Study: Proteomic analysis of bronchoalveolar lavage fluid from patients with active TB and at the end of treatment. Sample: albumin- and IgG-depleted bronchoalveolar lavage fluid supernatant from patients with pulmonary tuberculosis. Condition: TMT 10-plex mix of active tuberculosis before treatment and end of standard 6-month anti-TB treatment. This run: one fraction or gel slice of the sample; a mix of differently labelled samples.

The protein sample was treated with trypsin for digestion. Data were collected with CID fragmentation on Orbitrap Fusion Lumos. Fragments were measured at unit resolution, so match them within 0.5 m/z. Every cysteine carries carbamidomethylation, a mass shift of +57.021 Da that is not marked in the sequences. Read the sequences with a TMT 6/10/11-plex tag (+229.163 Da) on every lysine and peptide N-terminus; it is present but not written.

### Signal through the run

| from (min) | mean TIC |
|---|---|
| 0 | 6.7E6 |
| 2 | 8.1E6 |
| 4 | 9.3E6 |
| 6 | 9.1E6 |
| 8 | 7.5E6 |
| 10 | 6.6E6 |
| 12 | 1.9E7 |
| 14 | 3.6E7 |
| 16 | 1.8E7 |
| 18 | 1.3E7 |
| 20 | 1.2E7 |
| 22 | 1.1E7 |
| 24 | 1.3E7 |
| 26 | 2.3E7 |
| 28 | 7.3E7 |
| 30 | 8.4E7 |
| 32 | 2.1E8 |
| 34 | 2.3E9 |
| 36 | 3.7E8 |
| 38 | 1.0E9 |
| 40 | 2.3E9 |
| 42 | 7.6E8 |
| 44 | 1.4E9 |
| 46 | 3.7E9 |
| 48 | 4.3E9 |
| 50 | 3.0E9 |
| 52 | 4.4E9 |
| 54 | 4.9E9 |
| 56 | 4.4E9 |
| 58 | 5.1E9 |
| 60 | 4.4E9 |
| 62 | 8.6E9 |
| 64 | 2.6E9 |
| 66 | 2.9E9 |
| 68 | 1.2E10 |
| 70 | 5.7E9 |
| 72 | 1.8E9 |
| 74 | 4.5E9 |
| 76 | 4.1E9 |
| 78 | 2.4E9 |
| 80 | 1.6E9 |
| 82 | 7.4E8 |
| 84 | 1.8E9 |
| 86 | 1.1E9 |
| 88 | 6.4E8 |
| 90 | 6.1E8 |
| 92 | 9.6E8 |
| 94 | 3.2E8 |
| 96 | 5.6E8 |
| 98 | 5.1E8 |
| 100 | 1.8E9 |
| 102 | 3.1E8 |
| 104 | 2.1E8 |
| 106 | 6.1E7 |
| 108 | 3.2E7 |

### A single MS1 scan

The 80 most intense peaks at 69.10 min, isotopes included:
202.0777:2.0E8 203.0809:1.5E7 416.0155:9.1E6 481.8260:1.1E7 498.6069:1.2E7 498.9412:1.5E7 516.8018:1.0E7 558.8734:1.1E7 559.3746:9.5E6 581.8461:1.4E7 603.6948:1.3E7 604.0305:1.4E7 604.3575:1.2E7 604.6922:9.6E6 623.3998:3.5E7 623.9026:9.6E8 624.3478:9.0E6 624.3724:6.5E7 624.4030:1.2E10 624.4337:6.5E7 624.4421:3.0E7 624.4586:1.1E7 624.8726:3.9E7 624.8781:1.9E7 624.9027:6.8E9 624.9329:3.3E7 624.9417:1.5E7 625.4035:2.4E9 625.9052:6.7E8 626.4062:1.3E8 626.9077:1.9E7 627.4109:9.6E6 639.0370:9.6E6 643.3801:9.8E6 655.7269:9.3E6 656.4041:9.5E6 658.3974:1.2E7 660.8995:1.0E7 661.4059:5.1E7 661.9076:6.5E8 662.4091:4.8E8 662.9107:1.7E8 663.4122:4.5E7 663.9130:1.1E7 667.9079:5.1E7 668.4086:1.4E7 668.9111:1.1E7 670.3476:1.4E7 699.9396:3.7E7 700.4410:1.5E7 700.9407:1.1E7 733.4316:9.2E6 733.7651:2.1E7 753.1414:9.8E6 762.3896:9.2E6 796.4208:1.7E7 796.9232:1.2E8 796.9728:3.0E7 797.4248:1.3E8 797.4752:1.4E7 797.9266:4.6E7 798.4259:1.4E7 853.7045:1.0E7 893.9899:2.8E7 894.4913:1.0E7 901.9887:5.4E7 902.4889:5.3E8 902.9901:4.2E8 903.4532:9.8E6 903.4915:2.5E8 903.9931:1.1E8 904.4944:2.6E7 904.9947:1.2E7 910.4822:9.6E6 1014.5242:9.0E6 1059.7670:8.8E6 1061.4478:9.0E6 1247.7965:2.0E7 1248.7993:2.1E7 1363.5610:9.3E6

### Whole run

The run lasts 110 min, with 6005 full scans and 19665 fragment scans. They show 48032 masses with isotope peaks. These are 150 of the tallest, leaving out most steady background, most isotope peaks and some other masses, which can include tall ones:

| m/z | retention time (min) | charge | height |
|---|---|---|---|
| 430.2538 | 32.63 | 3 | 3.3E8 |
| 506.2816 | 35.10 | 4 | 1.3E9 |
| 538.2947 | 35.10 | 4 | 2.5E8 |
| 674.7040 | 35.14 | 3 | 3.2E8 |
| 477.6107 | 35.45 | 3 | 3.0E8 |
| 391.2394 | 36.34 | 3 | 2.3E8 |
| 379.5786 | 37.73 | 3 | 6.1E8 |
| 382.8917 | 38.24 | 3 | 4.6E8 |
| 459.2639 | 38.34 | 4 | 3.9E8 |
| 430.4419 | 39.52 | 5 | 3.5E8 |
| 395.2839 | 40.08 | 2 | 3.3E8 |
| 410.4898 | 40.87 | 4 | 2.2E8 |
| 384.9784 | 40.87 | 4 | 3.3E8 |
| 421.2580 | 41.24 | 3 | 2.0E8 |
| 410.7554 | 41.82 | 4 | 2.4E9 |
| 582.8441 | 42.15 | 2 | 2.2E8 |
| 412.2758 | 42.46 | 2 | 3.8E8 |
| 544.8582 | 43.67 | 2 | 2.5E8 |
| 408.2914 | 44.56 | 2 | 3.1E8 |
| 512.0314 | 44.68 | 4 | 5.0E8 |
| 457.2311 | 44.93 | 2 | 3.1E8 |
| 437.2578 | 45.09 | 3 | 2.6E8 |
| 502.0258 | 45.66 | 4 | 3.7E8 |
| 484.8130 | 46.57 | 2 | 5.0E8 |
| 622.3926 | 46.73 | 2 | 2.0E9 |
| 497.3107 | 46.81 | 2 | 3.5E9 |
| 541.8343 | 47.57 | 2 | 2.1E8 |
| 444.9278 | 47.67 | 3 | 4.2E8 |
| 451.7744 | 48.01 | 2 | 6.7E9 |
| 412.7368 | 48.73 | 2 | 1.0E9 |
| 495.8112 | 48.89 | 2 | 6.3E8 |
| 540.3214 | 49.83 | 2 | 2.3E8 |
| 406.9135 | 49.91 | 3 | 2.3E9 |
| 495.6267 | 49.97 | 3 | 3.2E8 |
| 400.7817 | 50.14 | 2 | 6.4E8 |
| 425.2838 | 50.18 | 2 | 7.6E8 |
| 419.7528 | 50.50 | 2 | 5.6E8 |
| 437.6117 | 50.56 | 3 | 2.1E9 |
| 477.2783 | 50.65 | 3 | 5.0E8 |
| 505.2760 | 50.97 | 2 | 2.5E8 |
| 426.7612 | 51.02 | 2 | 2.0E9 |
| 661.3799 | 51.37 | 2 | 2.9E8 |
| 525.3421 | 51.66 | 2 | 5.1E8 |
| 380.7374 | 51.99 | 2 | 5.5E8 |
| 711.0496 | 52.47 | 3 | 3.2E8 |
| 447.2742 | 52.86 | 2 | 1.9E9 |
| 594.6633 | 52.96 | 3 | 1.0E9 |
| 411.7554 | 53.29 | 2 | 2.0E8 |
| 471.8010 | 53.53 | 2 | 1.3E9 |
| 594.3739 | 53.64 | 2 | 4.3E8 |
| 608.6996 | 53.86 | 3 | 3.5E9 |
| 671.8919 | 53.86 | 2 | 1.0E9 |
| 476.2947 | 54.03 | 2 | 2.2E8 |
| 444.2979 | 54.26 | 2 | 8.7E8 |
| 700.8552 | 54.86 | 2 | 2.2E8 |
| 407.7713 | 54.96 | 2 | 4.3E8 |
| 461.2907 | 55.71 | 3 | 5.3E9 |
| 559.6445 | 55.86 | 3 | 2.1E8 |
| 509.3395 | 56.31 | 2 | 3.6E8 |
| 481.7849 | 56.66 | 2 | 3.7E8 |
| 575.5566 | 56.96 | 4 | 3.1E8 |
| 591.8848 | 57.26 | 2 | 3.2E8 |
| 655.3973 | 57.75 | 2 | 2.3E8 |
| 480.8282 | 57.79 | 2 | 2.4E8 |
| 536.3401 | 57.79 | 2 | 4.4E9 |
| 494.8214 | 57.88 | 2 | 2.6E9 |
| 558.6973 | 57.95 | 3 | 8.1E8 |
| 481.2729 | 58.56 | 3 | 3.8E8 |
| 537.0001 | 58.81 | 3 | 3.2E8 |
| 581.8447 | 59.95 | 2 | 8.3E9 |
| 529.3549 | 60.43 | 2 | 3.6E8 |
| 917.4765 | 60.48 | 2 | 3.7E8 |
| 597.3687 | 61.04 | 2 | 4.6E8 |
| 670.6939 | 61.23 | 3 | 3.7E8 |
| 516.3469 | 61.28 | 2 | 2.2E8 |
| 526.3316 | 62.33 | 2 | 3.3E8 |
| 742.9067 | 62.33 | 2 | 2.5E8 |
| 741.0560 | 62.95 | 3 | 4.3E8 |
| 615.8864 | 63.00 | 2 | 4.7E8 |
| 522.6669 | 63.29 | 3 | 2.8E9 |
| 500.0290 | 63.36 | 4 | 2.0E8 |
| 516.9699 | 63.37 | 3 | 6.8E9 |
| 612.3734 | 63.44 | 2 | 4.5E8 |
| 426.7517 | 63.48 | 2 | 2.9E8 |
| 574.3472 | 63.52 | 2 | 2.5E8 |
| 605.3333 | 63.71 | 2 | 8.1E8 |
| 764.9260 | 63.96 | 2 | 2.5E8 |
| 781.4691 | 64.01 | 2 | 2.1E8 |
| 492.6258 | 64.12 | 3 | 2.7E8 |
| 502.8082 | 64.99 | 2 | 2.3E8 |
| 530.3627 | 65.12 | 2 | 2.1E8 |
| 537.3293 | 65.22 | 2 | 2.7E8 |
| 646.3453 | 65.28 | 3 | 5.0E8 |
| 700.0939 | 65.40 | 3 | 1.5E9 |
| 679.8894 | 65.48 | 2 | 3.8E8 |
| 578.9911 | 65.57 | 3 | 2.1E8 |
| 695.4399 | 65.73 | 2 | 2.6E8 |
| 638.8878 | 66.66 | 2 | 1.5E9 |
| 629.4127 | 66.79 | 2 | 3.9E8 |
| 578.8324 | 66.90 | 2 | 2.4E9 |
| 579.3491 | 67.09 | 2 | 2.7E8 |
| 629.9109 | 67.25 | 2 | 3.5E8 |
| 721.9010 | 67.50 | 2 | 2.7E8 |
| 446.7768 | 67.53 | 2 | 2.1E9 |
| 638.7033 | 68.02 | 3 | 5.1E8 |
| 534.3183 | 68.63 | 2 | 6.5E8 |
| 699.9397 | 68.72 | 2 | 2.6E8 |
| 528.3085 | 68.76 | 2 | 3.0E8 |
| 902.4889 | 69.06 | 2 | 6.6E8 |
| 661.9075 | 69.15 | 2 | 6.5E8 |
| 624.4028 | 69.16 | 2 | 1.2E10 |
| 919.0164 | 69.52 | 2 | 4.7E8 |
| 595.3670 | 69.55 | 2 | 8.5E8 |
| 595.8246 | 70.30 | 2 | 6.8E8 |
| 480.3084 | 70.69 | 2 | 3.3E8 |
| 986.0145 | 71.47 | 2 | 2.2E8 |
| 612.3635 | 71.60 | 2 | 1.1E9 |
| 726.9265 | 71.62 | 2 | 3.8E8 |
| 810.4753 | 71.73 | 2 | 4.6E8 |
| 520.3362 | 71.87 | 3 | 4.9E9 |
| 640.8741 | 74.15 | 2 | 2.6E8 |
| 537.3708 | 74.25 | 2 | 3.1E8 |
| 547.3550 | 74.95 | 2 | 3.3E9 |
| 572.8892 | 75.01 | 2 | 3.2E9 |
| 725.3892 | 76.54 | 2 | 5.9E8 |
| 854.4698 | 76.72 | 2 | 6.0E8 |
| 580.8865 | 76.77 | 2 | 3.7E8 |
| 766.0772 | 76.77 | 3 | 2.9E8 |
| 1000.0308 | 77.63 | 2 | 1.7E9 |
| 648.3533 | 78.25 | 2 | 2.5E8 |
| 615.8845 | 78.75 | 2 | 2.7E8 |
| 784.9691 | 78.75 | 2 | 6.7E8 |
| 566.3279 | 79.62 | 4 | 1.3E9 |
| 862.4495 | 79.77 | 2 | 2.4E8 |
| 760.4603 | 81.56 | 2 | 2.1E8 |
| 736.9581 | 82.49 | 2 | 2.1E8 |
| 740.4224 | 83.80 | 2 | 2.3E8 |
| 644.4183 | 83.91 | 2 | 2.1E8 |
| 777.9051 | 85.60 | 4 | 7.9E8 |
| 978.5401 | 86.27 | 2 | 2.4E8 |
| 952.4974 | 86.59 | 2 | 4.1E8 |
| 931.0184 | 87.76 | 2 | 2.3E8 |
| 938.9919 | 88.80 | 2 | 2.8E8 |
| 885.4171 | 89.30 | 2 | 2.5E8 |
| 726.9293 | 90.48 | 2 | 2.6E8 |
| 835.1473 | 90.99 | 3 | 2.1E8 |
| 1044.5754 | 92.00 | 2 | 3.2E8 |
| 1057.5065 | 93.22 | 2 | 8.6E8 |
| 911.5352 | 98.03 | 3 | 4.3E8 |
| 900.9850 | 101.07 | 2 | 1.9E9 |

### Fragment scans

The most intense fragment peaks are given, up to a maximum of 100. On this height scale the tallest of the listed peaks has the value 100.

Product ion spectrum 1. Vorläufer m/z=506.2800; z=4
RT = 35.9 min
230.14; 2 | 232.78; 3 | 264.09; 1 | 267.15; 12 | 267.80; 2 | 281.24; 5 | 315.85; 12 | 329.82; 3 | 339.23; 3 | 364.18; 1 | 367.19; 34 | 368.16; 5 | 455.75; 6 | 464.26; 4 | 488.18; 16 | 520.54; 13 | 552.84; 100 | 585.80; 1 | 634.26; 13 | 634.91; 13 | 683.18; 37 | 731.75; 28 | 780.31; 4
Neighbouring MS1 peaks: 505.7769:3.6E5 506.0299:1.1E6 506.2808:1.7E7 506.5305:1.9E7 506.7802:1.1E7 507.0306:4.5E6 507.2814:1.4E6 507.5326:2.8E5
Interpreted peaks: y_10^2+ 634.26, y_11^2+ 683.18, y_11^3+ 455.75, y_12^2+ 731.75, y_12^3+ 488.18, y_13^2+ 780.31, y_13^3+ 520.54, y_14^3+ 552.84, b_1 367.19, b_2 464.26, b_2^2+ 232.78, b_3^2+ 281.24, b_4^2+ 329.82, a_1 339.23, b_1 isotope 368.16
Match: HPPPPPFQNQQRPPR, very likely, 90%
Source protein: Proline-rich protein 4 (PRR4, Q16378)

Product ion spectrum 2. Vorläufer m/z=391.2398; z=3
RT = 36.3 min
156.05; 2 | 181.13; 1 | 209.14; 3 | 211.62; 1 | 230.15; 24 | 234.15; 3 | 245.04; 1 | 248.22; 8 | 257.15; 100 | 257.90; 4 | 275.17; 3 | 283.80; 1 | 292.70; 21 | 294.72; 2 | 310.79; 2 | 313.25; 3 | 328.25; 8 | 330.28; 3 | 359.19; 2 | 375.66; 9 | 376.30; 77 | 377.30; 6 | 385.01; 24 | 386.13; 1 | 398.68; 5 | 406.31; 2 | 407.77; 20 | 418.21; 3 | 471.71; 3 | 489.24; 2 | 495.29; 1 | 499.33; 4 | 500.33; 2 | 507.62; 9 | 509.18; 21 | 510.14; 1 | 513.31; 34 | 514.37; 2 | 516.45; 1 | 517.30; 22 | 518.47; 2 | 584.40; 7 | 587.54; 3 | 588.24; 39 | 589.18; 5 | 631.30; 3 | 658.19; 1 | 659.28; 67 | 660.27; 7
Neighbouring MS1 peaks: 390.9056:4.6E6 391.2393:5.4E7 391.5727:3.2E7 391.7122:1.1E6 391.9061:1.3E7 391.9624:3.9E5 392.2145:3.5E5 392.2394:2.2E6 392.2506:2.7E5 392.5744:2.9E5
Interpreted peaks: y_1 376.30, y_2 513.31, y_2^2+ 257.15, y_3 584.40, y_3^2+ 292.70, y_4^2+ 328.25, b_2 418.21, b_3 517.30, b_4 588.24, b_4^2+ 294.72, b_5 659.28, b_5^2+ 330.28, b_6^2+ 398.68, b_3-18 499.33, y_1 isotope 377.30, y_2 isotope 514.37, b_3 isotope 518.47, b_4 isotope 589.18, b_5 isotope 660.27
Match: MGVAAHK, near certain, 99%
Source protein: Protein S100-A8 (S100A8, P05109)

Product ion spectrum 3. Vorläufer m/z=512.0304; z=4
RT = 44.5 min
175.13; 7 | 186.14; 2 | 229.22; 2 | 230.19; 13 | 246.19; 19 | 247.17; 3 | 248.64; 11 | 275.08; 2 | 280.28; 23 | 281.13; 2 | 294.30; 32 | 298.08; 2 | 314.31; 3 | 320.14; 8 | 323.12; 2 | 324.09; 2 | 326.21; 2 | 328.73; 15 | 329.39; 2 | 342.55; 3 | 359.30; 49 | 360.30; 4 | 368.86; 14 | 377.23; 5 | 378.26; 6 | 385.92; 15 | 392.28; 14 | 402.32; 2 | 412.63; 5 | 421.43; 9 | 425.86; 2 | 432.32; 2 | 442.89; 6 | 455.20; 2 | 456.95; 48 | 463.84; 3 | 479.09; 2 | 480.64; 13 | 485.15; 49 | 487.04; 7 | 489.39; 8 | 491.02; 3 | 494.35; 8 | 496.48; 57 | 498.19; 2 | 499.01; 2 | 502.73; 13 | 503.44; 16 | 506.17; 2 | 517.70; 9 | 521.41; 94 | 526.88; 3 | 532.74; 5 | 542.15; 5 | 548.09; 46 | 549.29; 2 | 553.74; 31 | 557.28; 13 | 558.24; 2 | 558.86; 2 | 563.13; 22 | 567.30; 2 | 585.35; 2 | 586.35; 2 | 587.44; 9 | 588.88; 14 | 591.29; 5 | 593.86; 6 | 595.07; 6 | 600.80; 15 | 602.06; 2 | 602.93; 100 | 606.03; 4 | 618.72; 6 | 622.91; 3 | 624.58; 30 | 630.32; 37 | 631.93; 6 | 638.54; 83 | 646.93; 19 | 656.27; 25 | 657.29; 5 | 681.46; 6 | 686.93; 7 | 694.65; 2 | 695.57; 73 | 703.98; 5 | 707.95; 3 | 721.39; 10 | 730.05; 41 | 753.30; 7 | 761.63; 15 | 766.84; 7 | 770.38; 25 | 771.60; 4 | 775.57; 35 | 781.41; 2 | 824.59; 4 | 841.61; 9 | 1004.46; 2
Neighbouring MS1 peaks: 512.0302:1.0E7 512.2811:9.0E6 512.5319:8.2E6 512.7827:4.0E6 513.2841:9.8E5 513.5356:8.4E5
Interpreted peaks: y_1 175.13, y_2 246.19, y_3 359.30, y_4 496.48, y_4^2+ 248.64, y_5 656.27, y_5^2+ 328.73, y_6 770.38, y_6^2+ 385.92, y_7^2+ 421.43, y_8 1004.46, y_8^2+ 502.73, y_9^2+ 567.30, y_10^2+ 631.93, y_11^2+ 681.46, y_12^2+ 730.05, b_1 587.44, b_1^2+ 294.30, b_3^2+ 392.28, b_4^2+ 456.95, b_5^2+ 521.41, b_6^2+ 602.93, b_7^2+ 638.54, b_8^2+ 695.57, b_9^2+ 775.57, b_10^3+ 563.13, b_11^3+ 600.80, b_12^3+ 624.58, y_3 isotope 360.30, y_5 isotope 657.29
Match: KPVEEYANCHLAR, near certain, 99%
Source protein: Serotransferrin (TF, P02787)

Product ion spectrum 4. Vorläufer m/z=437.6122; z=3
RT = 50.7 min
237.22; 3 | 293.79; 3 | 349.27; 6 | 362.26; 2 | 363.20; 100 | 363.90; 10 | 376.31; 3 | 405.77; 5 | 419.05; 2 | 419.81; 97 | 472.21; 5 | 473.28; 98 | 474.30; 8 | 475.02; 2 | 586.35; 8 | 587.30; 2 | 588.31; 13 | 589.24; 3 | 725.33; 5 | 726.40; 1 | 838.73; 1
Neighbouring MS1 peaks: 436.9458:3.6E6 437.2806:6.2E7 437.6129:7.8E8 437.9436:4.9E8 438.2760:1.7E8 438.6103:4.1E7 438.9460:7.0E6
Interpreted peaks: y_1 376.31, y_2 473.28, y_2^2+ 237.22, y_3 586.35, y_3^2+ 293.79, y_4^2+ 362.26, y_5^2+ 419.05, b_4 588.31, b_5 725.33, b_5^2+ 363.20, b_6^2+ 419.81, y_2 isotope 474.30, y_3 isotope 587.30, b_4 isotope 589.24, b_5 isotope 726.40
Match: SASLHLPK, near certain, 98%
Source protein: Alpha-1-antitrypsin (SERPINA1, P01009)

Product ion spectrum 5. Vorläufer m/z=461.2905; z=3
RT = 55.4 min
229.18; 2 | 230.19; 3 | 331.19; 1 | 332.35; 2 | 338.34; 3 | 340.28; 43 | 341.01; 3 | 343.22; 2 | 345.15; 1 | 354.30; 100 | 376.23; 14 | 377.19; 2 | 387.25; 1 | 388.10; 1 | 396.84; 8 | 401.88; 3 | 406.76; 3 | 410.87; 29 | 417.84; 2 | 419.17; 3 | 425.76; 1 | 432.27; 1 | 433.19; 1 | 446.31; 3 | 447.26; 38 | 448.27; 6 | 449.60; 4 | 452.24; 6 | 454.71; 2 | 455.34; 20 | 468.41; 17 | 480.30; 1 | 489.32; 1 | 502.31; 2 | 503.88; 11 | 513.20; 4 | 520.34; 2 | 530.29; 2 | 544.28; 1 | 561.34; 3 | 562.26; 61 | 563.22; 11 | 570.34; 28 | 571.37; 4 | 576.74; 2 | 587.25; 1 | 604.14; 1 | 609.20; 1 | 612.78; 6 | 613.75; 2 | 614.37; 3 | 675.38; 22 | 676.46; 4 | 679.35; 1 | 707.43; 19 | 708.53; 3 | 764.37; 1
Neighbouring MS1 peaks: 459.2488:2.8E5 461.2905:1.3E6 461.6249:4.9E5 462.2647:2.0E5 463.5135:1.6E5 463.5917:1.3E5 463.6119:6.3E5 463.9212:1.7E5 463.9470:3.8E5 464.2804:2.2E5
Interpreted peaks: y_1 376.23, y_2 447.26, y_3 562.26, y_4 675.38, y_4^2+ 338.34, y_5^2+ 406.76, b_1 343.22, b_4 570.34, b_5 707.43, b_5^2+ 354.30, b_6^2+ 410.87, b_7^2+ 468.41, b_8^2+ 503.88, y_1 isotope 377.19, y_2 isotope 448.27, y_3 isotope 563.22, b_4 isotope 571.37, y_4 isotope 676.46, b_5 isotope 708.53
Match: ILGGHLDAK, near certain, 99%
Source protein: Haptoglobin (HP, P00738) (or a close relative)

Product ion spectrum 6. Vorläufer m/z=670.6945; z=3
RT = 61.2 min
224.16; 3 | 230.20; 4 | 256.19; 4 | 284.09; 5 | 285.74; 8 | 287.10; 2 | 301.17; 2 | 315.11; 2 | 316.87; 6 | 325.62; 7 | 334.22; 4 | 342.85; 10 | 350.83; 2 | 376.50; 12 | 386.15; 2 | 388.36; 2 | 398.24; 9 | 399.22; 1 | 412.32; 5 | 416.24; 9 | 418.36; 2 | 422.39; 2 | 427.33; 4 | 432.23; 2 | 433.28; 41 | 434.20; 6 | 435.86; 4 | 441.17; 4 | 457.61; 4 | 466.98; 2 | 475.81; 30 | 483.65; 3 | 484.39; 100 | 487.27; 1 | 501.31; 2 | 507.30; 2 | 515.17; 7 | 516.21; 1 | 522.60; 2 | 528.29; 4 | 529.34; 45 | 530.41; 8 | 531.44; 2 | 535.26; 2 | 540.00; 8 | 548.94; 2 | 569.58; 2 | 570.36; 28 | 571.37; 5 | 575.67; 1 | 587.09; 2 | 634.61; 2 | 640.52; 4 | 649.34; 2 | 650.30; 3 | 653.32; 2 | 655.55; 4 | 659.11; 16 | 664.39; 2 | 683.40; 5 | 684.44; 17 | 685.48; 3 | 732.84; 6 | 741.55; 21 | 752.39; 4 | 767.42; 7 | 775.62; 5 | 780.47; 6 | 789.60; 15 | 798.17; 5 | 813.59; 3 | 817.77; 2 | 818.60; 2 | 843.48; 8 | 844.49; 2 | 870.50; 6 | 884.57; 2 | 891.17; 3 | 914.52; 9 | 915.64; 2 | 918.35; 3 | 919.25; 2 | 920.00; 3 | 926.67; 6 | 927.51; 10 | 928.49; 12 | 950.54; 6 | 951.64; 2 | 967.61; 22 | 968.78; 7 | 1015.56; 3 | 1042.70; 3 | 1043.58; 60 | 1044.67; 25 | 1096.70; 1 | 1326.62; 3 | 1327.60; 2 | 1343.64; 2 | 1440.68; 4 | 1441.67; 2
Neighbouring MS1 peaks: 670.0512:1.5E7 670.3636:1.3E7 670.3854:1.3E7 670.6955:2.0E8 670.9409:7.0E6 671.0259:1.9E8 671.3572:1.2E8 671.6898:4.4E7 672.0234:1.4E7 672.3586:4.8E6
Interpreted peaks: y_2 433.28, y_3 570.36, y_3^2+ 285.74, y_4 684.44, y_4^2+ 342.85, y_5 870.50, y_6 967.61, y_6^2+ 484.39, y_7^2+ 548.94, y_11^2+ 741.55, y_12^2+ 798.17, b_2 416.24, b_3 529.34, b_5 683.40, b_6 843.48, b_7 914.52, b_8 1043.58, b_10 1326.62, b_11 1440.68, b_12^2+ 789.60, y_6-17 950.54, y_7-18^2+ 540.00, b_2-18 398.24, a_3 501.31, b_2-18 isotope 399.22, y_2 isotope 434.20, b_3 isotope 530.41, y_3 isotope 571.37, y_4 isotope 685.48, b_6 isotope 844.49, b_7 isotope 915.64, y_6-17 isotope 951.64, y_6 isotope 968.78, b_8 isotope 1044.67, b_11 isotope 1441.67
Match: SVLPGCAEPWNHGK, near certain, 99%
Source protein: Immunoglobulin heavy constant alpha 1 (IGHA1, P01876)

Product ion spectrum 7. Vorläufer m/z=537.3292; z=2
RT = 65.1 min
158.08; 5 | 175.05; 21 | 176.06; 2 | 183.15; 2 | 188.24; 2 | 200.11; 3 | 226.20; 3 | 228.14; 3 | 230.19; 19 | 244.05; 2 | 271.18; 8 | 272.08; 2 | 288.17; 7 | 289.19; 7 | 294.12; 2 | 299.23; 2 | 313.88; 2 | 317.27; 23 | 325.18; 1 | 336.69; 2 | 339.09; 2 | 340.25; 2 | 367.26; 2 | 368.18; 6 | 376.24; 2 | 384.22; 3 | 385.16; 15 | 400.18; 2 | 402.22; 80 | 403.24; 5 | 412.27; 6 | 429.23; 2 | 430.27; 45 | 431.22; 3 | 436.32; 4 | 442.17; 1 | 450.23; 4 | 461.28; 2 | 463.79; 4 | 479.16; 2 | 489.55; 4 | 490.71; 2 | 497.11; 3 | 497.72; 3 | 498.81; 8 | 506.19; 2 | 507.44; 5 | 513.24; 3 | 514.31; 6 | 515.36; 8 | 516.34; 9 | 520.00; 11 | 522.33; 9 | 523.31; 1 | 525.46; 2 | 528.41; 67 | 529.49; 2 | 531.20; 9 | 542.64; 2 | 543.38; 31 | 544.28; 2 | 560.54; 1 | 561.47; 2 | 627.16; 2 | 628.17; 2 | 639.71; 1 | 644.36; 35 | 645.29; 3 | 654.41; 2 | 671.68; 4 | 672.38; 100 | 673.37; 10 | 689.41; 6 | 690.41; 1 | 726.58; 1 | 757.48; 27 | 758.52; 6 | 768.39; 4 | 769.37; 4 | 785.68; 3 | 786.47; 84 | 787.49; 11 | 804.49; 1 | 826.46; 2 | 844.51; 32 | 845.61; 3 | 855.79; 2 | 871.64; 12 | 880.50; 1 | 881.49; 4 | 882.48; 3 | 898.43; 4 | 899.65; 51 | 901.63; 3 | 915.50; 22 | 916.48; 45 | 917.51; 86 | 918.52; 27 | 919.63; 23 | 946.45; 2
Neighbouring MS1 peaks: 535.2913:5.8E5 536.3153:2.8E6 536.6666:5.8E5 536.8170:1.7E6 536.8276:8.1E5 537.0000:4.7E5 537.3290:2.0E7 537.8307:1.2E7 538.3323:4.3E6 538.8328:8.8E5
Interpreted peaks: y_1 175.05, y_2 288.17, y_3 402.22, y_4 531.20, y_5 644.36, y_6 757.48, b_1 317.27, b_2 430.27, b_3 543.38, b_4 672.38, b_5 786.47, b_6 899.65, y_1-17 158.08, y_2-17 271.18, y_3-18 384.22, y_3-17 385.16, y_4-18 513.24, y_4-17 514.31, b_2-18 412.27, b_4-18 654.41, b_5-18 768.39, b_6-18 881.49, a_1 289.19, a_3 515.36, precursor-18^2+ 528.41, y_3 isotope 403.24, b_2 isotope 431.22, b_3 isotope 544.28, y_5 isotope 645.29, b_4 isotope 673.37, b_5 isotope 787.49
Match: SILENLR, near certain, 99%
Source protein: Fibrinogen beta chain (FGB, P02675)

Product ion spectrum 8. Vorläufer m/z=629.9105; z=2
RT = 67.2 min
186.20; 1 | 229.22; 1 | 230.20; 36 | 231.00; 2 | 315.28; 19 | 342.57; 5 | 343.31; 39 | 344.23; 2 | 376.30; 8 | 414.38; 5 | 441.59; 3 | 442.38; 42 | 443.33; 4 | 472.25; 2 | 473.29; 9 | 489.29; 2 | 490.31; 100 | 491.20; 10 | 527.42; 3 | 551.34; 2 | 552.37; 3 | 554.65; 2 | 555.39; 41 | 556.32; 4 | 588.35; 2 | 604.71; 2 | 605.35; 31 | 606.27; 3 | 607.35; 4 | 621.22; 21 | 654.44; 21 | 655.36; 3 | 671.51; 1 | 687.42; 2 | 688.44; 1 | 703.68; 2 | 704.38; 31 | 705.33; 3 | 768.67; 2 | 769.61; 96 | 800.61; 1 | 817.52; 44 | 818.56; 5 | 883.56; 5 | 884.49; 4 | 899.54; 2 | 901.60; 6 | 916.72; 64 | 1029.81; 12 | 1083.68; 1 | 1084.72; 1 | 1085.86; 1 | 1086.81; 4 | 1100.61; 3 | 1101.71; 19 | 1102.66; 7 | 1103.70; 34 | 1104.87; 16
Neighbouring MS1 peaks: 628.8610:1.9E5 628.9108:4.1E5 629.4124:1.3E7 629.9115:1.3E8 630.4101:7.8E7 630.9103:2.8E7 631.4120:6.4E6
Interpreted peaks: y_1 376.30, y_2 490.31, y_3 605.35, y_4 704.38, y_5 817.52, y_6 916.72, b_1 343.31, b_2 442.38, b_3 555.39, b_4 654.44, b_5 769.61, b_6 883.56, y_2-17 473.29, a_1 315.28, a_2 414.38, a_3 527.42, precursor-18^2+ 621.22, b_2 isotope 443.33, y_2 isotope 491.20, b_3 isotope 556.32, y_3 isotope 606.27, b_4 isotope 655.36, y_4 isotope 705.33, y_5 isotope 818.56
Match: IVLVDNK, near certain, 99%
Source protein: Immunoglobulin J chain (JCHAIN, P01591)

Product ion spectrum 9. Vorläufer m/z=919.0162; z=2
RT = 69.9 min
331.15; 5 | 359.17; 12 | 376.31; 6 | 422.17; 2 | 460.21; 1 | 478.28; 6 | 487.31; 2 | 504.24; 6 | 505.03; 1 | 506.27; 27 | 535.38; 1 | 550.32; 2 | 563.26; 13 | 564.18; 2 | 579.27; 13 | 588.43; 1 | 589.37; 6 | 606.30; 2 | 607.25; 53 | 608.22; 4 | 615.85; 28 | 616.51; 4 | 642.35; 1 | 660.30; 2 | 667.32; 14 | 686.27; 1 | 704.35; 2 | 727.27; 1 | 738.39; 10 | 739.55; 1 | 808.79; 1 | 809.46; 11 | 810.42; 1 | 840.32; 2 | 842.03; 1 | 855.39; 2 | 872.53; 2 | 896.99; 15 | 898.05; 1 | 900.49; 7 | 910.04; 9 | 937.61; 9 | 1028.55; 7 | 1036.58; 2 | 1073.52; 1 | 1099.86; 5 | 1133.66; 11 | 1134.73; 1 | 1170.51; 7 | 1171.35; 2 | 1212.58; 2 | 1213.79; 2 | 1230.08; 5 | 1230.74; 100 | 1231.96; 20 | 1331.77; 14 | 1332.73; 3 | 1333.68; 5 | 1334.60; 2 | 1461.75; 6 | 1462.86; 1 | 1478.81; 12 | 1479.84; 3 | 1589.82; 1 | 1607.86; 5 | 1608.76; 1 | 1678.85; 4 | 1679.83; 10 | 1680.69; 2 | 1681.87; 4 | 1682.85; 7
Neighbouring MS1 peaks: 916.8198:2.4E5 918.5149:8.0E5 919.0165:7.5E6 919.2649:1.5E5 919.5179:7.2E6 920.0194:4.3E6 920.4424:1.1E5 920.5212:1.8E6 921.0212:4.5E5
Interpreted peaks: y_1 376.31, y_2 504.24, y_3 667.32, y_4 738.39, y_5 809.46, y_6 937.61, y_7 1036.58, y_8 1133.66, y_9 1230.74, y_9^2+ 615.85, y_10 1331.77, y_11 1478.81, b_1 359.17, b_2 506.27, b_3 607.25, b_6 900.49, b_7 1028.55, b_9 1170.51, b_10 1333.68, y_9-17 1213.79, b_3-18 589.37, a_1 331.15, a_2 478.28, a_3 579.27, a_6 872.53, precursor-18^2+ 910.04, b_3 isotope 608.22, y_4 isotope 739.55, y_5 isotope 810.42, y_8 isotope 1134.73, b_9 isotope 1171.35, y_10 isotope 1332.73, b_10 isotope 1334.60, y_11 isotope 1479.84
Match: EFTPPVQAAYQK, near certain, 99%
Source protein: Hemoglobin subunit beta (HBB, P68871) (or a close relative)

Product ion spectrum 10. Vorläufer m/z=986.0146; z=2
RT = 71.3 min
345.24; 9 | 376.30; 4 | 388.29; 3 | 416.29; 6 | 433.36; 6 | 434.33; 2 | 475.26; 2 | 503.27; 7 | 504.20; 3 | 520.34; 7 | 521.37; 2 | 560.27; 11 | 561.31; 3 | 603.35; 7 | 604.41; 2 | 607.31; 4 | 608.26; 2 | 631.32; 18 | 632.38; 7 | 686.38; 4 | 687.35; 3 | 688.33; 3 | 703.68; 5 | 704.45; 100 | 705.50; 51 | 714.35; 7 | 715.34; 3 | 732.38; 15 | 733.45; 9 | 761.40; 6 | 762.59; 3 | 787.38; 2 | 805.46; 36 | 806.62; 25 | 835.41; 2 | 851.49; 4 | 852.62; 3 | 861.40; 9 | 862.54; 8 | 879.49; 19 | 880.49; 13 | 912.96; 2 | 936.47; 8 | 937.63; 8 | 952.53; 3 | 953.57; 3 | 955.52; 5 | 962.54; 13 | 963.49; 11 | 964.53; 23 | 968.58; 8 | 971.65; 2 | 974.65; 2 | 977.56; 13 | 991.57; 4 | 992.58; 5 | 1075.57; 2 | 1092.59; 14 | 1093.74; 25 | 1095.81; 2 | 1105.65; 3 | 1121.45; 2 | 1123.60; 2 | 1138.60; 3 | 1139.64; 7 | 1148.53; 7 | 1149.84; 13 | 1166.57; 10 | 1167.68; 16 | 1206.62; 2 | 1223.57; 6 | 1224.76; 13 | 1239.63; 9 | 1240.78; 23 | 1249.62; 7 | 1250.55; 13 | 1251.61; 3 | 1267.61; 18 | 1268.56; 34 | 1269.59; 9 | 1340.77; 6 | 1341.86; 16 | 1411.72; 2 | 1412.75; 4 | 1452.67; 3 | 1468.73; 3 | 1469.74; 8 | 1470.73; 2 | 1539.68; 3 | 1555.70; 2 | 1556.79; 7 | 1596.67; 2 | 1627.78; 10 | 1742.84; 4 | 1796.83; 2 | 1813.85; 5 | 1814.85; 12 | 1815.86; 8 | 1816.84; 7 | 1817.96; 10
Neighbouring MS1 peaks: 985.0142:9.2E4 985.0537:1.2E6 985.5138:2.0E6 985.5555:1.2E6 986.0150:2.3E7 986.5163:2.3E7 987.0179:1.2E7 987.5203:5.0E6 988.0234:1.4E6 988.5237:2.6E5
Interpreted peaks: y_1 376.30, y_2 433.36, y_3 520.34, y_4 607.31, y_5 704.45, y_6 805.46, y_7 991.57, y_8 1092.59, y_9 1239.63, y_10 1340.77, y_11 1411.72, y_12 1468.73, b_1 345.24, b_4 560.27, b_5 631.32, b_6 732.38, b_7 879.49, b_9 1166.57, b_10 1267.61, y_5-18 686.38, y_6-18 787.38, y_8-17 1075.57, b_6-18 714.35, b_7-18 861.40, b_8-18 962.54, b_9-18 1148.53, b_10-18 1249.62, a_2 388.29, a_3 475.26, a_5 603.35, a_7 851.49, a_8 952.53, a_9 1138.60, y_2 isotope 434.33, y_3 isotope 521.37, b_4 isotope 561.31, b_5 isotope 632.38, y_5 isotope 705.50, b_6 isotope 733.45, b_7 isotope 880.49
Match: DASGATFTWTPSSGK, near certain, 99%
Source protein: Immunoglobulin alpha-2 heavy chain (P0DOX2) (or a close relative)

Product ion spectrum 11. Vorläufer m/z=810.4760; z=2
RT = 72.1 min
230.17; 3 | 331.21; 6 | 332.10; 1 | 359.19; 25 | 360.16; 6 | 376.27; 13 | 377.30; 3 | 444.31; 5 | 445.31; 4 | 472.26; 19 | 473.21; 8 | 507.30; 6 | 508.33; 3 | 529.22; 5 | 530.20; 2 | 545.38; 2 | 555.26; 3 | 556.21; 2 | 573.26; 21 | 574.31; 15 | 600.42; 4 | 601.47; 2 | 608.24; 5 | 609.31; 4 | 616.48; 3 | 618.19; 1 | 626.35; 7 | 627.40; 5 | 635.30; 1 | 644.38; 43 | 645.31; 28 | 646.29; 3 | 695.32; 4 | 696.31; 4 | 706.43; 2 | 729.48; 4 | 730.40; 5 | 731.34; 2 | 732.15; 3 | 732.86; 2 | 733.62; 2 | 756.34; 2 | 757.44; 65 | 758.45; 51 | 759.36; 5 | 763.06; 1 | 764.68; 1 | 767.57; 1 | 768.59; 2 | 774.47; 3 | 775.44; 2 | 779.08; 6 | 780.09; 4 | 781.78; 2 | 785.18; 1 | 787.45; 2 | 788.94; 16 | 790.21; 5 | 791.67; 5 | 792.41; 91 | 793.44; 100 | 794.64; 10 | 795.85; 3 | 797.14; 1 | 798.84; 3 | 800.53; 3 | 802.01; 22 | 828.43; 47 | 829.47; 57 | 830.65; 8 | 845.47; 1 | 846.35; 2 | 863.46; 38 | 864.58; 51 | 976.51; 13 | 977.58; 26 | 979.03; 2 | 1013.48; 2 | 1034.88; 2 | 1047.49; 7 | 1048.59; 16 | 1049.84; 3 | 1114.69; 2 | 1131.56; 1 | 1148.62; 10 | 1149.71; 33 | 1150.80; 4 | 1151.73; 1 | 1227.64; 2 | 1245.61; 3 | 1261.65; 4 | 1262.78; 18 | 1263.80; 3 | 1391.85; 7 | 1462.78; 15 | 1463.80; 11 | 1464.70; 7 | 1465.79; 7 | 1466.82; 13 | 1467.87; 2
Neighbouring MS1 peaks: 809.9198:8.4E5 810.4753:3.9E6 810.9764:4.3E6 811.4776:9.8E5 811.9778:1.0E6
Interpreted peaks: y_1 376.27, y_2 507.30, y_3 608.24, y_4 695.32, y_5 792.41, y_6 863.46, y_7 976.51, y_8 1047.49, y_9 1148.62, y_10 1261.65, b_1 359.19, b_2 472.26, b_3 573.26, b_4 644.38, b_5 757.44, b_6 828.43, y_5-18 774.47, y_6-18 845.47, b_3-18 555.26, b_4-18 626.35, a_1 331.21, a_2 444.31, a_4 616.48, a_5 729.48, a_6 800.53, b_1 isotope 360.16, y_1 isotope 377.30, b_2 isotope 473.21, y_2 isotope 508.33
Match: EITALAPSTMK, near certain, 99%
Source protein: Actin, cytoplasmic 2 (ACTG1, P63261) (or a close relative)

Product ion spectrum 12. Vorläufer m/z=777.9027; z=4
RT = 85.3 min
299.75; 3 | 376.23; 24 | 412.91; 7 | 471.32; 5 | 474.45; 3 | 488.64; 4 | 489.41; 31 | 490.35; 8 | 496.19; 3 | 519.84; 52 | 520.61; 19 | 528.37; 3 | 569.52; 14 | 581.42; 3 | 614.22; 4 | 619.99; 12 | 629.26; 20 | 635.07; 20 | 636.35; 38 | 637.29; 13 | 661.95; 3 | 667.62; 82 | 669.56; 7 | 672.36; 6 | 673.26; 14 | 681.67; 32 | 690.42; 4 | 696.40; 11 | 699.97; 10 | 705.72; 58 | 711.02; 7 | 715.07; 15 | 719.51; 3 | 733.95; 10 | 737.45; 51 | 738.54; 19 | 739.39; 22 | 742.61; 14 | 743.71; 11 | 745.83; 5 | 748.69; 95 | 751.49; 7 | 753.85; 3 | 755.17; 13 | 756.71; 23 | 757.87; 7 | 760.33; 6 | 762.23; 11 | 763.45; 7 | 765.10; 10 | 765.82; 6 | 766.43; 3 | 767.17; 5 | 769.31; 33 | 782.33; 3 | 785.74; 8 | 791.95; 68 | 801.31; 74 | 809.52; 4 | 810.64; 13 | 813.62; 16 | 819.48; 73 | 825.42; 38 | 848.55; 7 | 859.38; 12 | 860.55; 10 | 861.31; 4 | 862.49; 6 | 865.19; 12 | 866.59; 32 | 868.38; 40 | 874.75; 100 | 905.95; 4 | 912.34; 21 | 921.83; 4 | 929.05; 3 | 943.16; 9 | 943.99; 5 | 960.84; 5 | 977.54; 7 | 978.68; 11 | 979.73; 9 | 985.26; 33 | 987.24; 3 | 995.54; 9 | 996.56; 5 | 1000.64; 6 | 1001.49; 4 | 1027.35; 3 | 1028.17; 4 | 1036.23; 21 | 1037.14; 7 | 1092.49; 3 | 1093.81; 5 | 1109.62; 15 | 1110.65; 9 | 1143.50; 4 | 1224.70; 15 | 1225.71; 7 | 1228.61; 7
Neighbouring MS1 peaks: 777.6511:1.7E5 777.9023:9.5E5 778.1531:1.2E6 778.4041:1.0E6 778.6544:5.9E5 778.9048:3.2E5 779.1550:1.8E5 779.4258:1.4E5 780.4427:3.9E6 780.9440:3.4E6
Interpreted peaks: y_1 376.23, y_2 489.41, y_3 636.35, y_4 737.45, y_5 866.59, y_6 995.54, y_7 1109.62, y_8 1224.70, y_9^2+ 681.67, y_15^2+ 1036.23, b_7^2+ 519.84, b_8^2+ 569.52, b_9^2+ 635.07, b_10^2+ 715.07, b_12^2+ 801.31, b_13^2+ 874.75, b_14^2+ 943.16, b_14^3+ 629.26, b_15^2+ 1000.64, b_15^3+ 667.62, b_16^3+ 705.72, b_17^3+ 748.69, b_19^3+ 825.42, y_2-18 471.32, y_4-18 719.51, y_5-18 848.55, b_3-17 581.42, y_2 isotope 490.35, y_3 isotope 637.29, y_4 isotope 738.54, y_6 isotope 996.56, y_7 isotope 1110.65, y_8 isotope 1225.71
Match: LVRPEVDVMCTAFHDNEETFLK, near certain, 99%
Source protein: Albumin (ALB, P02768)

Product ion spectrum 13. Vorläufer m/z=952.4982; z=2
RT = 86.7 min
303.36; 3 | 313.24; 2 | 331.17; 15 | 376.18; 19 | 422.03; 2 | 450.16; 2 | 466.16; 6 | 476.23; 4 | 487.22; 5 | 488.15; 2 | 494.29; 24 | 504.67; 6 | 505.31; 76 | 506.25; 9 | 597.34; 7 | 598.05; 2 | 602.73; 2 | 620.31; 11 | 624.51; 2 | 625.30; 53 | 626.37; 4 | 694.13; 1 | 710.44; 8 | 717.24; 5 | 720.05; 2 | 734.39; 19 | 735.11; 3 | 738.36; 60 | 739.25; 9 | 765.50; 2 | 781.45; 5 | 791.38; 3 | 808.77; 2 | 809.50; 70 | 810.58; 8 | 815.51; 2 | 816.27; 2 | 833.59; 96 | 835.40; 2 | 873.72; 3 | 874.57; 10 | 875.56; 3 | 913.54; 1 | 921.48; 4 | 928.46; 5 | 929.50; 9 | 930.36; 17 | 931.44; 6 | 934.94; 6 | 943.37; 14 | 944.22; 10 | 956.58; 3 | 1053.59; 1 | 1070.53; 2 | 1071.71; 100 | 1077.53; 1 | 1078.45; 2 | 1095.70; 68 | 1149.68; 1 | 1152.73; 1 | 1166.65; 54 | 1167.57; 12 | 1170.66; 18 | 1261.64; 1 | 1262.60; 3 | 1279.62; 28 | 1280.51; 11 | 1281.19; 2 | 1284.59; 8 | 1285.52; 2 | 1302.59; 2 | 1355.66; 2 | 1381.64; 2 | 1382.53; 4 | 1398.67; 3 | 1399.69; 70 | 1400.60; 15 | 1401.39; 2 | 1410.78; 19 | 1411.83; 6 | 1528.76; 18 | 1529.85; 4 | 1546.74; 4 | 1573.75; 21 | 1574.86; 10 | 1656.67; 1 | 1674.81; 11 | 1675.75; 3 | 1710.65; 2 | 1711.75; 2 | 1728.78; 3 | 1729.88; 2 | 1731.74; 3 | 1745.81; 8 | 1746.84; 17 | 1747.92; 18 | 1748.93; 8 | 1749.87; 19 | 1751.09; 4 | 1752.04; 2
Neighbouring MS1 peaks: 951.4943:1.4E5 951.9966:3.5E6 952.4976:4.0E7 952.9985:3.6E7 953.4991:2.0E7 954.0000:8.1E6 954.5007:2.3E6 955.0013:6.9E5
Interpreted peaks: y_1 376.18, y_2 505.31, y_3 620.31, y_4 734.39, y_5 833.59, y_7 1095.70, y_8 1166.65, y_9 1279.62, y_10 1410.78, y_11 1573.75, b_1 331.17, b_2 494.29, b_3 625.30, b_4 738.36, b_5 809.50, b_6 956.58, b_7 1071.71, b_8 1170.66, b_9 1284.59, b_10 1399.69, b_11 1528.76, y_7-18 1077.53, y_9-18 1261.64, y_9-17 1262.60, b_2-18 476.23, b_5-18 791.38, b_7-18 1053.59, b_10-18 1381.64, a_1 303.36, a_3 597.34, a_4 710.44, a_5 781.45, a_6 928.46, precursor-18^2+ 943.37, y_2 isotope 506.25, b_3 isotope 626.37, b_4 isotope 739.25, b_5 isotope 810.58, y_8 isotope 1167.57, y_9 isotope 1280.51, b_9 isotope 1285.52, b_10 isotope 1400.60, y_10 isotope 1411.83, b_11 isotope 1529.85, y_11 isotope 1574.86
Match: TYMLAFDVNDEK, near certain, 99%
Source protein: Alpha-1-acid glycoprotein 1 (ORM1, P02763)

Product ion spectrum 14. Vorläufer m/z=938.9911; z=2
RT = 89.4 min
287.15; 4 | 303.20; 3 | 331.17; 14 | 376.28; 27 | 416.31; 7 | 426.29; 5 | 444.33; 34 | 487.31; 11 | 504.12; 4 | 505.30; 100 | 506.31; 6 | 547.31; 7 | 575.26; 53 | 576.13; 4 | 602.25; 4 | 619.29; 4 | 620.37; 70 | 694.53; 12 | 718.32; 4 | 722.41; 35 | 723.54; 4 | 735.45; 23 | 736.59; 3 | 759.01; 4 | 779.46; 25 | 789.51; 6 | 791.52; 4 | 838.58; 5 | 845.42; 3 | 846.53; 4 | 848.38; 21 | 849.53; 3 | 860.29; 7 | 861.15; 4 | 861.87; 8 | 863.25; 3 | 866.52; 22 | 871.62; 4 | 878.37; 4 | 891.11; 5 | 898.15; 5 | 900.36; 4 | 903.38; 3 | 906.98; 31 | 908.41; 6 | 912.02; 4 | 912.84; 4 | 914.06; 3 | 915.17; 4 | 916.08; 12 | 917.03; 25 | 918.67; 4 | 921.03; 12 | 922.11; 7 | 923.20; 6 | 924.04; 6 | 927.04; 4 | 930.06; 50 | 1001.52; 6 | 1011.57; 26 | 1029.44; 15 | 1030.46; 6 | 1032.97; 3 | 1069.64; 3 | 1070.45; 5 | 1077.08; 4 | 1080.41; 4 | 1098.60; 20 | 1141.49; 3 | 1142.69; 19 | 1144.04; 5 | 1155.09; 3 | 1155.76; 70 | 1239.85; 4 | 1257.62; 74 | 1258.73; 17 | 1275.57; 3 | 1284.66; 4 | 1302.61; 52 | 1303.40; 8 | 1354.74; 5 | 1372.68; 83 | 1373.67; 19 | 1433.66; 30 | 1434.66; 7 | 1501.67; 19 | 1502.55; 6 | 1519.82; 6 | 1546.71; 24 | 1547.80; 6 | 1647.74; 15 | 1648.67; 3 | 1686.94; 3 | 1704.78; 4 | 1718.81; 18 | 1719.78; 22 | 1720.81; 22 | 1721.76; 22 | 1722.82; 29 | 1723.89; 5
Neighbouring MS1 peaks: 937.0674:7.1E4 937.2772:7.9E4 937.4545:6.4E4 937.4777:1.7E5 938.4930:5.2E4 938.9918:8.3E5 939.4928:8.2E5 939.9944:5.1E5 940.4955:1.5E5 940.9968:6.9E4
Interpreted peaks: y_1 376.28, y_2 505.30, y_3 620.37, y_4 735.45, y_5 848.38, y_6 1011.57, y_7 1098.60, y_8 1155.76, y_9 1302.61, y_10 1433.66, y_11 1546.71, b_1 331.17, b_2 444.33, b_3 575.26, b_4 722.41, b_5 779.46, b_6 866.52, b_7 1029.44, b_8 1142.69, b_9 1257.62, b_10 1372.68, b_11 1501.67, y_2-18 487.31, y_3-18 602.25, y_4-17 718.32, y_9-18 1284.66, b_2-18 426.29, b_10-18 1354.74, a_1 303.20, a_2 416.31, a_3 547.31, a_4 694.53, a_7 1001.52, precursor-18^2+ 930.06, b_3 isotope 576.13, b_4 isotope 723.54, y_4 isotope 736.59, y_5 isotope 849.53, b_7 isotope 1030.46, b_9 isotope 1258.73, b_10 isotope 1373.67, y_10 isotope 1434.66, b_11 isotope 1502.55, y_11 isotope 1547.80
Match: TLMFGSYLDDEK, near certain, 99%
Source protein: Alpha-1-acid glycoprotein 2 (ORM2, P19652)

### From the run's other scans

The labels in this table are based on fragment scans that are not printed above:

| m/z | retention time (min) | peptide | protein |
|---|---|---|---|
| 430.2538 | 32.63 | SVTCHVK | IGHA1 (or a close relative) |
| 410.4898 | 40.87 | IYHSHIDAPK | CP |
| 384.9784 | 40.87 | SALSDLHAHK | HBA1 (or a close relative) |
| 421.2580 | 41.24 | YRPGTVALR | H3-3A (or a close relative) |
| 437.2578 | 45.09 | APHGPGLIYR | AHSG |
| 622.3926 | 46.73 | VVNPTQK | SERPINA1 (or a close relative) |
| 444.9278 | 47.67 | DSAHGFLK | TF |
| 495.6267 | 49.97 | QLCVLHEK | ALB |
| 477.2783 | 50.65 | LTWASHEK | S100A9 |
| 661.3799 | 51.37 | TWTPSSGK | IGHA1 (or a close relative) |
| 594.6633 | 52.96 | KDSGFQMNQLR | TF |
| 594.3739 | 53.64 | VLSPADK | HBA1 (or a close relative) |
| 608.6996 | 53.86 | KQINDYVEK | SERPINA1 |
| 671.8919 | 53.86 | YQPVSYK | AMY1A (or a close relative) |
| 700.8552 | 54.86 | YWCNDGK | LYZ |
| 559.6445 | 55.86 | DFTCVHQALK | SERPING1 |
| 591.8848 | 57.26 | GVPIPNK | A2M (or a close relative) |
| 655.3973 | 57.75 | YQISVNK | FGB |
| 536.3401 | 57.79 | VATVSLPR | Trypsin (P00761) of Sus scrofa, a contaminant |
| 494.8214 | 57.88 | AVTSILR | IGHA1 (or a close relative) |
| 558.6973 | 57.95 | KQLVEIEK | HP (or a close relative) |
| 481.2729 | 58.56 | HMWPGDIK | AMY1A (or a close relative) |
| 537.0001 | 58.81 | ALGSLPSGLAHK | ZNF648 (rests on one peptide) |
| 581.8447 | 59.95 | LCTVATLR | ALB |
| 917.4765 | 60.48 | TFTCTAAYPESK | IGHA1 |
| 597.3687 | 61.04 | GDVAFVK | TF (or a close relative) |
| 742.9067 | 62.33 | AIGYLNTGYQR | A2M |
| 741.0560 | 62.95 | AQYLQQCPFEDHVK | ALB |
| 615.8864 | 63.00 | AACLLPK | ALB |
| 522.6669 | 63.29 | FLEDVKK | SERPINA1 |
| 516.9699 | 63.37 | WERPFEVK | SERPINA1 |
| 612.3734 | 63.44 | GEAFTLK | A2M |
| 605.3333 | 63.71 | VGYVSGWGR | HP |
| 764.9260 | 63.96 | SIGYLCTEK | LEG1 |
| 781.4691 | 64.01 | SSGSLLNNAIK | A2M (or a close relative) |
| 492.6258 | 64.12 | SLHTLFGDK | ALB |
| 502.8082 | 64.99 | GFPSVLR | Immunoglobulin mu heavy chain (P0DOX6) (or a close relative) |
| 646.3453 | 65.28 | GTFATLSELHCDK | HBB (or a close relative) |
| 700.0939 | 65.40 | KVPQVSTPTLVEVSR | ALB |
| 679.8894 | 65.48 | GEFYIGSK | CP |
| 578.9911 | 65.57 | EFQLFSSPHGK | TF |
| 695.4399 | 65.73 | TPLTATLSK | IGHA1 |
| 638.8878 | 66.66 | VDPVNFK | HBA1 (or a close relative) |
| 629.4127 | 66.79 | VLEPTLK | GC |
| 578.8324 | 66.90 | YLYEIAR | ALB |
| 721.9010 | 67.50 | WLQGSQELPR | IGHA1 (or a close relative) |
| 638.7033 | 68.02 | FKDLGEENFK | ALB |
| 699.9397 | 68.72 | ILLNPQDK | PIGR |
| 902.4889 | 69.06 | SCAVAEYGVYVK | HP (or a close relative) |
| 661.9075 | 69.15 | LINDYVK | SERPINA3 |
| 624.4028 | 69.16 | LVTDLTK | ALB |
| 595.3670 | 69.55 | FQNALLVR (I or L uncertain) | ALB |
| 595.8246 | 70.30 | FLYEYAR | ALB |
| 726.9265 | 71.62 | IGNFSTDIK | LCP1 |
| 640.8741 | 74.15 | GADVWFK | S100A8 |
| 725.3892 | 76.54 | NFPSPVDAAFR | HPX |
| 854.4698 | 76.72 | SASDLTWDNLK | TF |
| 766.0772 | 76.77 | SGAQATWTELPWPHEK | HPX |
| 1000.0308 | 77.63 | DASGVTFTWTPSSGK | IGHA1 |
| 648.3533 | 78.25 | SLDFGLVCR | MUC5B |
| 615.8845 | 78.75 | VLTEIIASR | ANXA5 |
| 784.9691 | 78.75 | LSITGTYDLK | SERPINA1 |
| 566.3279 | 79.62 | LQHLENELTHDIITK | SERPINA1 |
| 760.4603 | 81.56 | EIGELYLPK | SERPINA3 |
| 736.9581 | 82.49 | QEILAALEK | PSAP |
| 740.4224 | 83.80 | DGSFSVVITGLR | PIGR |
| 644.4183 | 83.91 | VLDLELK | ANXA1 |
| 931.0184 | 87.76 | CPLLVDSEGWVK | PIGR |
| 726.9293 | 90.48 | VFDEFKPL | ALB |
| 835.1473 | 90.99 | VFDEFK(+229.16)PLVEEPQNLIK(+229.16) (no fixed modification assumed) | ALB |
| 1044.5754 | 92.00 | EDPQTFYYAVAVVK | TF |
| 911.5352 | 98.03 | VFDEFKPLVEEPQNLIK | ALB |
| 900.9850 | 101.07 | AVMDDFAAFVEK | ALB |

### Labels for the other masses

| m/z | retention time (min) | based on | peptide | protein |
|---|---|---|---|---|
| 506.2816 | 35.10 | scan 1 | HPPPPPFQNQQRPPR | PRR4 |
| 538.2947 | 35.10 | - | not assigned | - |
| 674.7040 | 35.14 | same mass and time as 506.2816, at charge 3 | HPPPPPFQNQQRPPR | PRR4 |
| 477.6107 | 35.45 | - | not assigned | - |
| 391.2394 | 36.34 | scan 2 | MGVAAHK | S100A8 |
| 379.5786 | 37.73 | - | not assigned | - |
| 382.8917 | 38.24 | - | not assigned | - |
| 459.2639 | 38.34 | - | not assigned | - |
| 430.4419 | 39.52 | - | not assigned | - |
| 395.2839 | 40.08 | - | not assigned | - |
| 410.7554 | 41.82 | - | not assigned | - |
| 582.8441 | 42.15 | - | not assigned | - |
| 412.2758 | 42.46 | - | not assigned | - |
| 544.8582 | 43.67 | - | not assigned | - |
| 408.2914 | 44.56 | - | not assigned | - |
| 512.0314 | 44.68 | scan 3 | KPVEEYANCHLAR | TF |
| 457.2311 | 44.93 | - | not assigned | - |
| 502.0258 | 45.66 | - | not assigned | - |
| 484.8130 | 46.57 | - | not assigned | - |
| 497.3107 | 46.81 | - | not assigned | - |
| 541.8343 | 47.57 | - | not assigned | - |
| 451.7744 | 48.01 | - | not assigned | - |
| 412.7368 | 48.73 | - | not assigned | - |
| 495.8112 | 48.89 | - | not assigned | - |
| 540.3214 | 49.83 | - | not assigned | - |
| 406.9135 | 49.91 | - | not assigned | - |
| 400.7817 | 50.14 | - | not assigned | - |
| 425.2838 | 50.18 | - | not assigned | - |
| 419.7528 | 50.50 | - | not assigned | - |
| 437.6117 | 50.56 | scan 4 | SASLHLPK | SERPINA1 |
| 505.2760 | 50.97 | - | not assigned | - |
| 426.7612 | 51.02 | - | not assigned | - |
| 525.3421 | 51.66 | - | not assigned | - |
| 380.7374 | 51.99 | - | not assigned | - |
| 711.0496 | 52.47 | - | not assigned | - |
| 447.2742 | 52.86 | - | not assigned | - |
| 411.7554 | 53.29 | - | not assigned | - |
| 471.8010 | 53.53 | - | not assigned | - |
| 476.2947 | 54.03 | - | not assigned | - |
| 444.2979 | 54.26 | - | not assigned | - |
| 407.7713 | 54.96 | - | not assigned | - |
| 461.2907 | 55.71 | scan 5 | ILGGHLDAK | HP (or a close relative) |
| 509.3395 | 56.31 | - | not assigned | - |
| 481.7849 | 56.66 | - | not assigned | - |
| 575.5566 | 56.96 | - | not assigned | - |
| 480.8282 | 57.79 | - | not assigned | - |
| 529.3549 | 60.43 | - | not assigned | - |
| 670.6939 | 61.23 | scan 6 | SVLPGCAEPWNHGK | IGHA1 |
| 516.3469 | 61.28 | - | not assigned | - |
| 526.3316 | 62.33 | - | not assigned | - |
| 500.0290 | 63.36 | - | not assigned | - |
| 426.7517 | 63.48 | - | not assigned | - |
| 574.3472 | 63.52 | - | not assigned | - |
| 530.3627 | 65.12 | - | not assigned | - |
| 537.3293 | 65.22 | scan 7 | SILENLR | FGB |
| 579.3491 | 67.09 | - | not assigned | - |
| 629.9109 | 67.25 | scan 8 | IVLVDNK | JCHAIN |
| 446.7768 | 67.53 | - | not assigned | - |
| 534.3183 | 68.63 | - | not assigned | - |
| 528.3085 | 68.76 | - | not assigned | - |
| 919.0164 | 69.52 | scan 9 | EFTPPVQAAYQK | HBB (or a close relative) |
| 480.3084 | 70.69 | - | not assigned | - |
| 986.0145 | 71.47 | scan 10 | DASGATFTWTPSSGK | Immunoglobulin alpha-2 heavy chain (P0DOX2) (or a close relative) |
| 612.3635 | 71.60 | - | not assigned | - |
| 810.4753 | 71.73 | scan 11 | EITALAPSTMK | ACTG1 (or a close relative) |
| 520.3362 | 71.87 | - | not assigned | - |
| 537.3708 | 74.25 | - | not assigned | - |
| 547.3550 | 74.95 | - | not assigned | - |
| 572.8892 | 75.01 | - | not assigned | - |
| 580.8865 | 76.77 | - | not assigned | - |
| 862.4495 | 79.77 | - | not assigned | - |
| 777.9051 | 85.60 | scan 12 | LVRPEVDVMCTAFHDNEETFLK | ALB |
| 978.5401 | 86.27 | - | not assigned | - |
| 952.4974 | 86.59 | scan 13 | TYMLAFDVNDEK | ORM1 |
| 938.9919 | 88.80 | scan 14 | TLMFGSYLDDEK | ORM2 |
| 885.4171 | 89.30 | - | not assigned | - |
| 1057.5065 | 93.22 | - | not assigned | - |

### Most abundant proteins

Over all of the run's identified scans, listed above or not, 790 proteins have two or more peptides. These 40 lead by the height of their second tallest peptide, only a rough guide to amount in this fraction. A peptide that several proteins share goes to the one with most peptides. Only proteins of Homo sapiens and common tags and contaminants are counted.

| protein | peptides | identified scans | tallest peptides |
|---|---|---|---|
| Albumin (ALB, P02768) | 106 | 315 | 1.2E10 8.3E9 3.2E9 |
| Alpha-1-antitrypsin (SERPINA1, P01009) | 48 | 129 | 6.8E9 3.5E9 2.8E9 |
| Immunoglobulin heavy constant alpha 1 (IGHA1, P01876) | 41 | 98 | 2.6E9 1.7E9 1.3E9 |
| Haptoglobin (HP, P00738) | 35 | 67 | 5.3E9 8.1E8 8.1E8 |
| Serotransferrin (TF, P02787) | 72 | 165 | 1.0E9 6.0E8 5.9E8 |
| Hemoglobin subunit beta (HBB, P68871) | 15 | 49 | 5.0E8 4.7E8 1.8E8 |
| Actin, cytoplasmic 2 (ACTG1, P63261) (or a close relative) | 20 | 59 | 5.3E8 4.6E8 1.9E8 |
| Hemoglobin subunit alpha (HBA1, P69905) | 28 | 41 | 1.5E9 4.3E8 3.3E8 |
| Alpha-amylase 1A (AMY1A, P0DUB6) | 28 | 56 | 1.0E9 3.8E8 1.6E8 |
| Alpha-2-macroglobulin (A2M, P01023) | 78 | 114 | 4.5E8 3.2E8 2.5E8 |
| Hemopexin (HPX, P02790) | 32 | 53 | 5.9E8 2.9E8 6.0E7 |
| Polymeric immunoglobulin receptor (PIGR, P01833) | 46 | 76 | 2.6E8 2.3E8 2.3E8 |
| Fibrinogen beta chain (FGB, P02675) | 23 | 34 | 2.7E8 2.3E8 5.8E7 |
| Protein S100-A8 (S100A8, P05109) | 7 | 18 | 2.6E8 2.3E8 1.7E8 |
| Ceruloplasmin (CP, P00450) | 34 | 45 | 3.8E8 2.2E8 1.2E8 |
| Alpha-1-antichymotrypsin (SERPINA3, P01011) | 23 | 38 | 6.5E8 2.1E8 1.8E8 |
| Immunoglobulin kappa constant (IGKC, P01834) | 15 | 32 | 2.0E8 1.9E8 6.6E7 |
| Lysozyme C (LYZ, P61626) | 13 | 17 | 2.2E8 1.9E8 9.9E7 |
| Protein S100-A9 (S100A9, P06702) | 5 | 6 | 5.0E8 1.9E8 2.3E7 |
| Gelsolin (GSN, P06396) | 28 | 36 | 1.7E8 1.7E8 1.0E8 |
| Complement C3 (C3, P01024) | 64 | 79 | 1.5E8 1.5E8 1.4E8 |
| Plastin-2 (LCP1, P13796) | 33 | 50 | 3.8E8 1.5E8 1.4E8 |
| Fibrinogen gamma chain (FGG, P02679) | 28 | 36 | 1.5E8 1.4E8 8.4E7 |
| Alpha-1-acid glycoprotein 1 (ORM1, P02763) | 14 | 36 | 4.1E8 1.4E8 8.7E7 |
| Peroxiredoxin-1 (PRDX1, Q06830) | 10 | 16 | 1.6E8 1.4E8 4.3E7 |
| Vitamin D-binding protein (GC, P02774) | 27 | 30 | 3.9E8 1.3E8 6.0E7 |
| Leukotriene A-4 hydrolase (LTA4H, P09960) | 21 | 21 | 1.7E8 1.3E8 9.6E7 |
| BPI fold-containing family B member 1 (BPIFB1, Q8TDL5) | 15 | 17 | 1.7E8 1.3E8 4.8E7 |
| IgGFc-binding protein (FCGBP, Q9Y6R7) | 52 | 62 | 1.3E8 1.1E8 8.1E7 |
| Alpha-1B-glycoprotein (A1BG, P04217) | 16 | 19 | 1.3E8 1.1E8 4.5E7 |
| Mucin-5B (MUC5B, Q9HC84) | 54 | 72 | 2.5E8 1.0E8 9.3E7 |
| Calmodulin-1 (CALM1, P0DP23) | 5 | 10 | 1.3E8 9.8E7 1.0E7 |
| Fibrinogen alpha chain (FGA, P02671) | 12 | 13 | 1.9E8 9.6E7 5.1E7 |
| Immunoglobulin gamma-1 heavy chain (P0DOX5) | 11 | 17 | 2.3E8 9.1E7 5.5E7 |
| Antithrombin-III (SERPINC1, P01008) | 20 | 32 | 9.3E7 8.9E7 8.6E7 |
| Immunoglobulin alpha-2 heavy chain (P0DOX2) | 24 | 34 | 2.2E8 8.6E7 3.1E7 |
| Heat shock protein HSP 90-alpha (HSP90AA1, P07900) | 24 | 33 | 1.2E8 8.6E7 7.0E7 |
| Trypsin (P00761, Sus scrofa), a common contaminant | 8 | 16 | 4.4E9 8.4E7 1.3E7 |
| Immunoglobulin heavy constant gamma 2 (IGHG2, P01859) (or a close relative) | 7 | 10 | 7.9E7 7.4E7 3.5E7 |
| Annexin A5 (ANXA5, P08758) | 9 | 12 | 2.7E8 6.9E7 3.4E7 |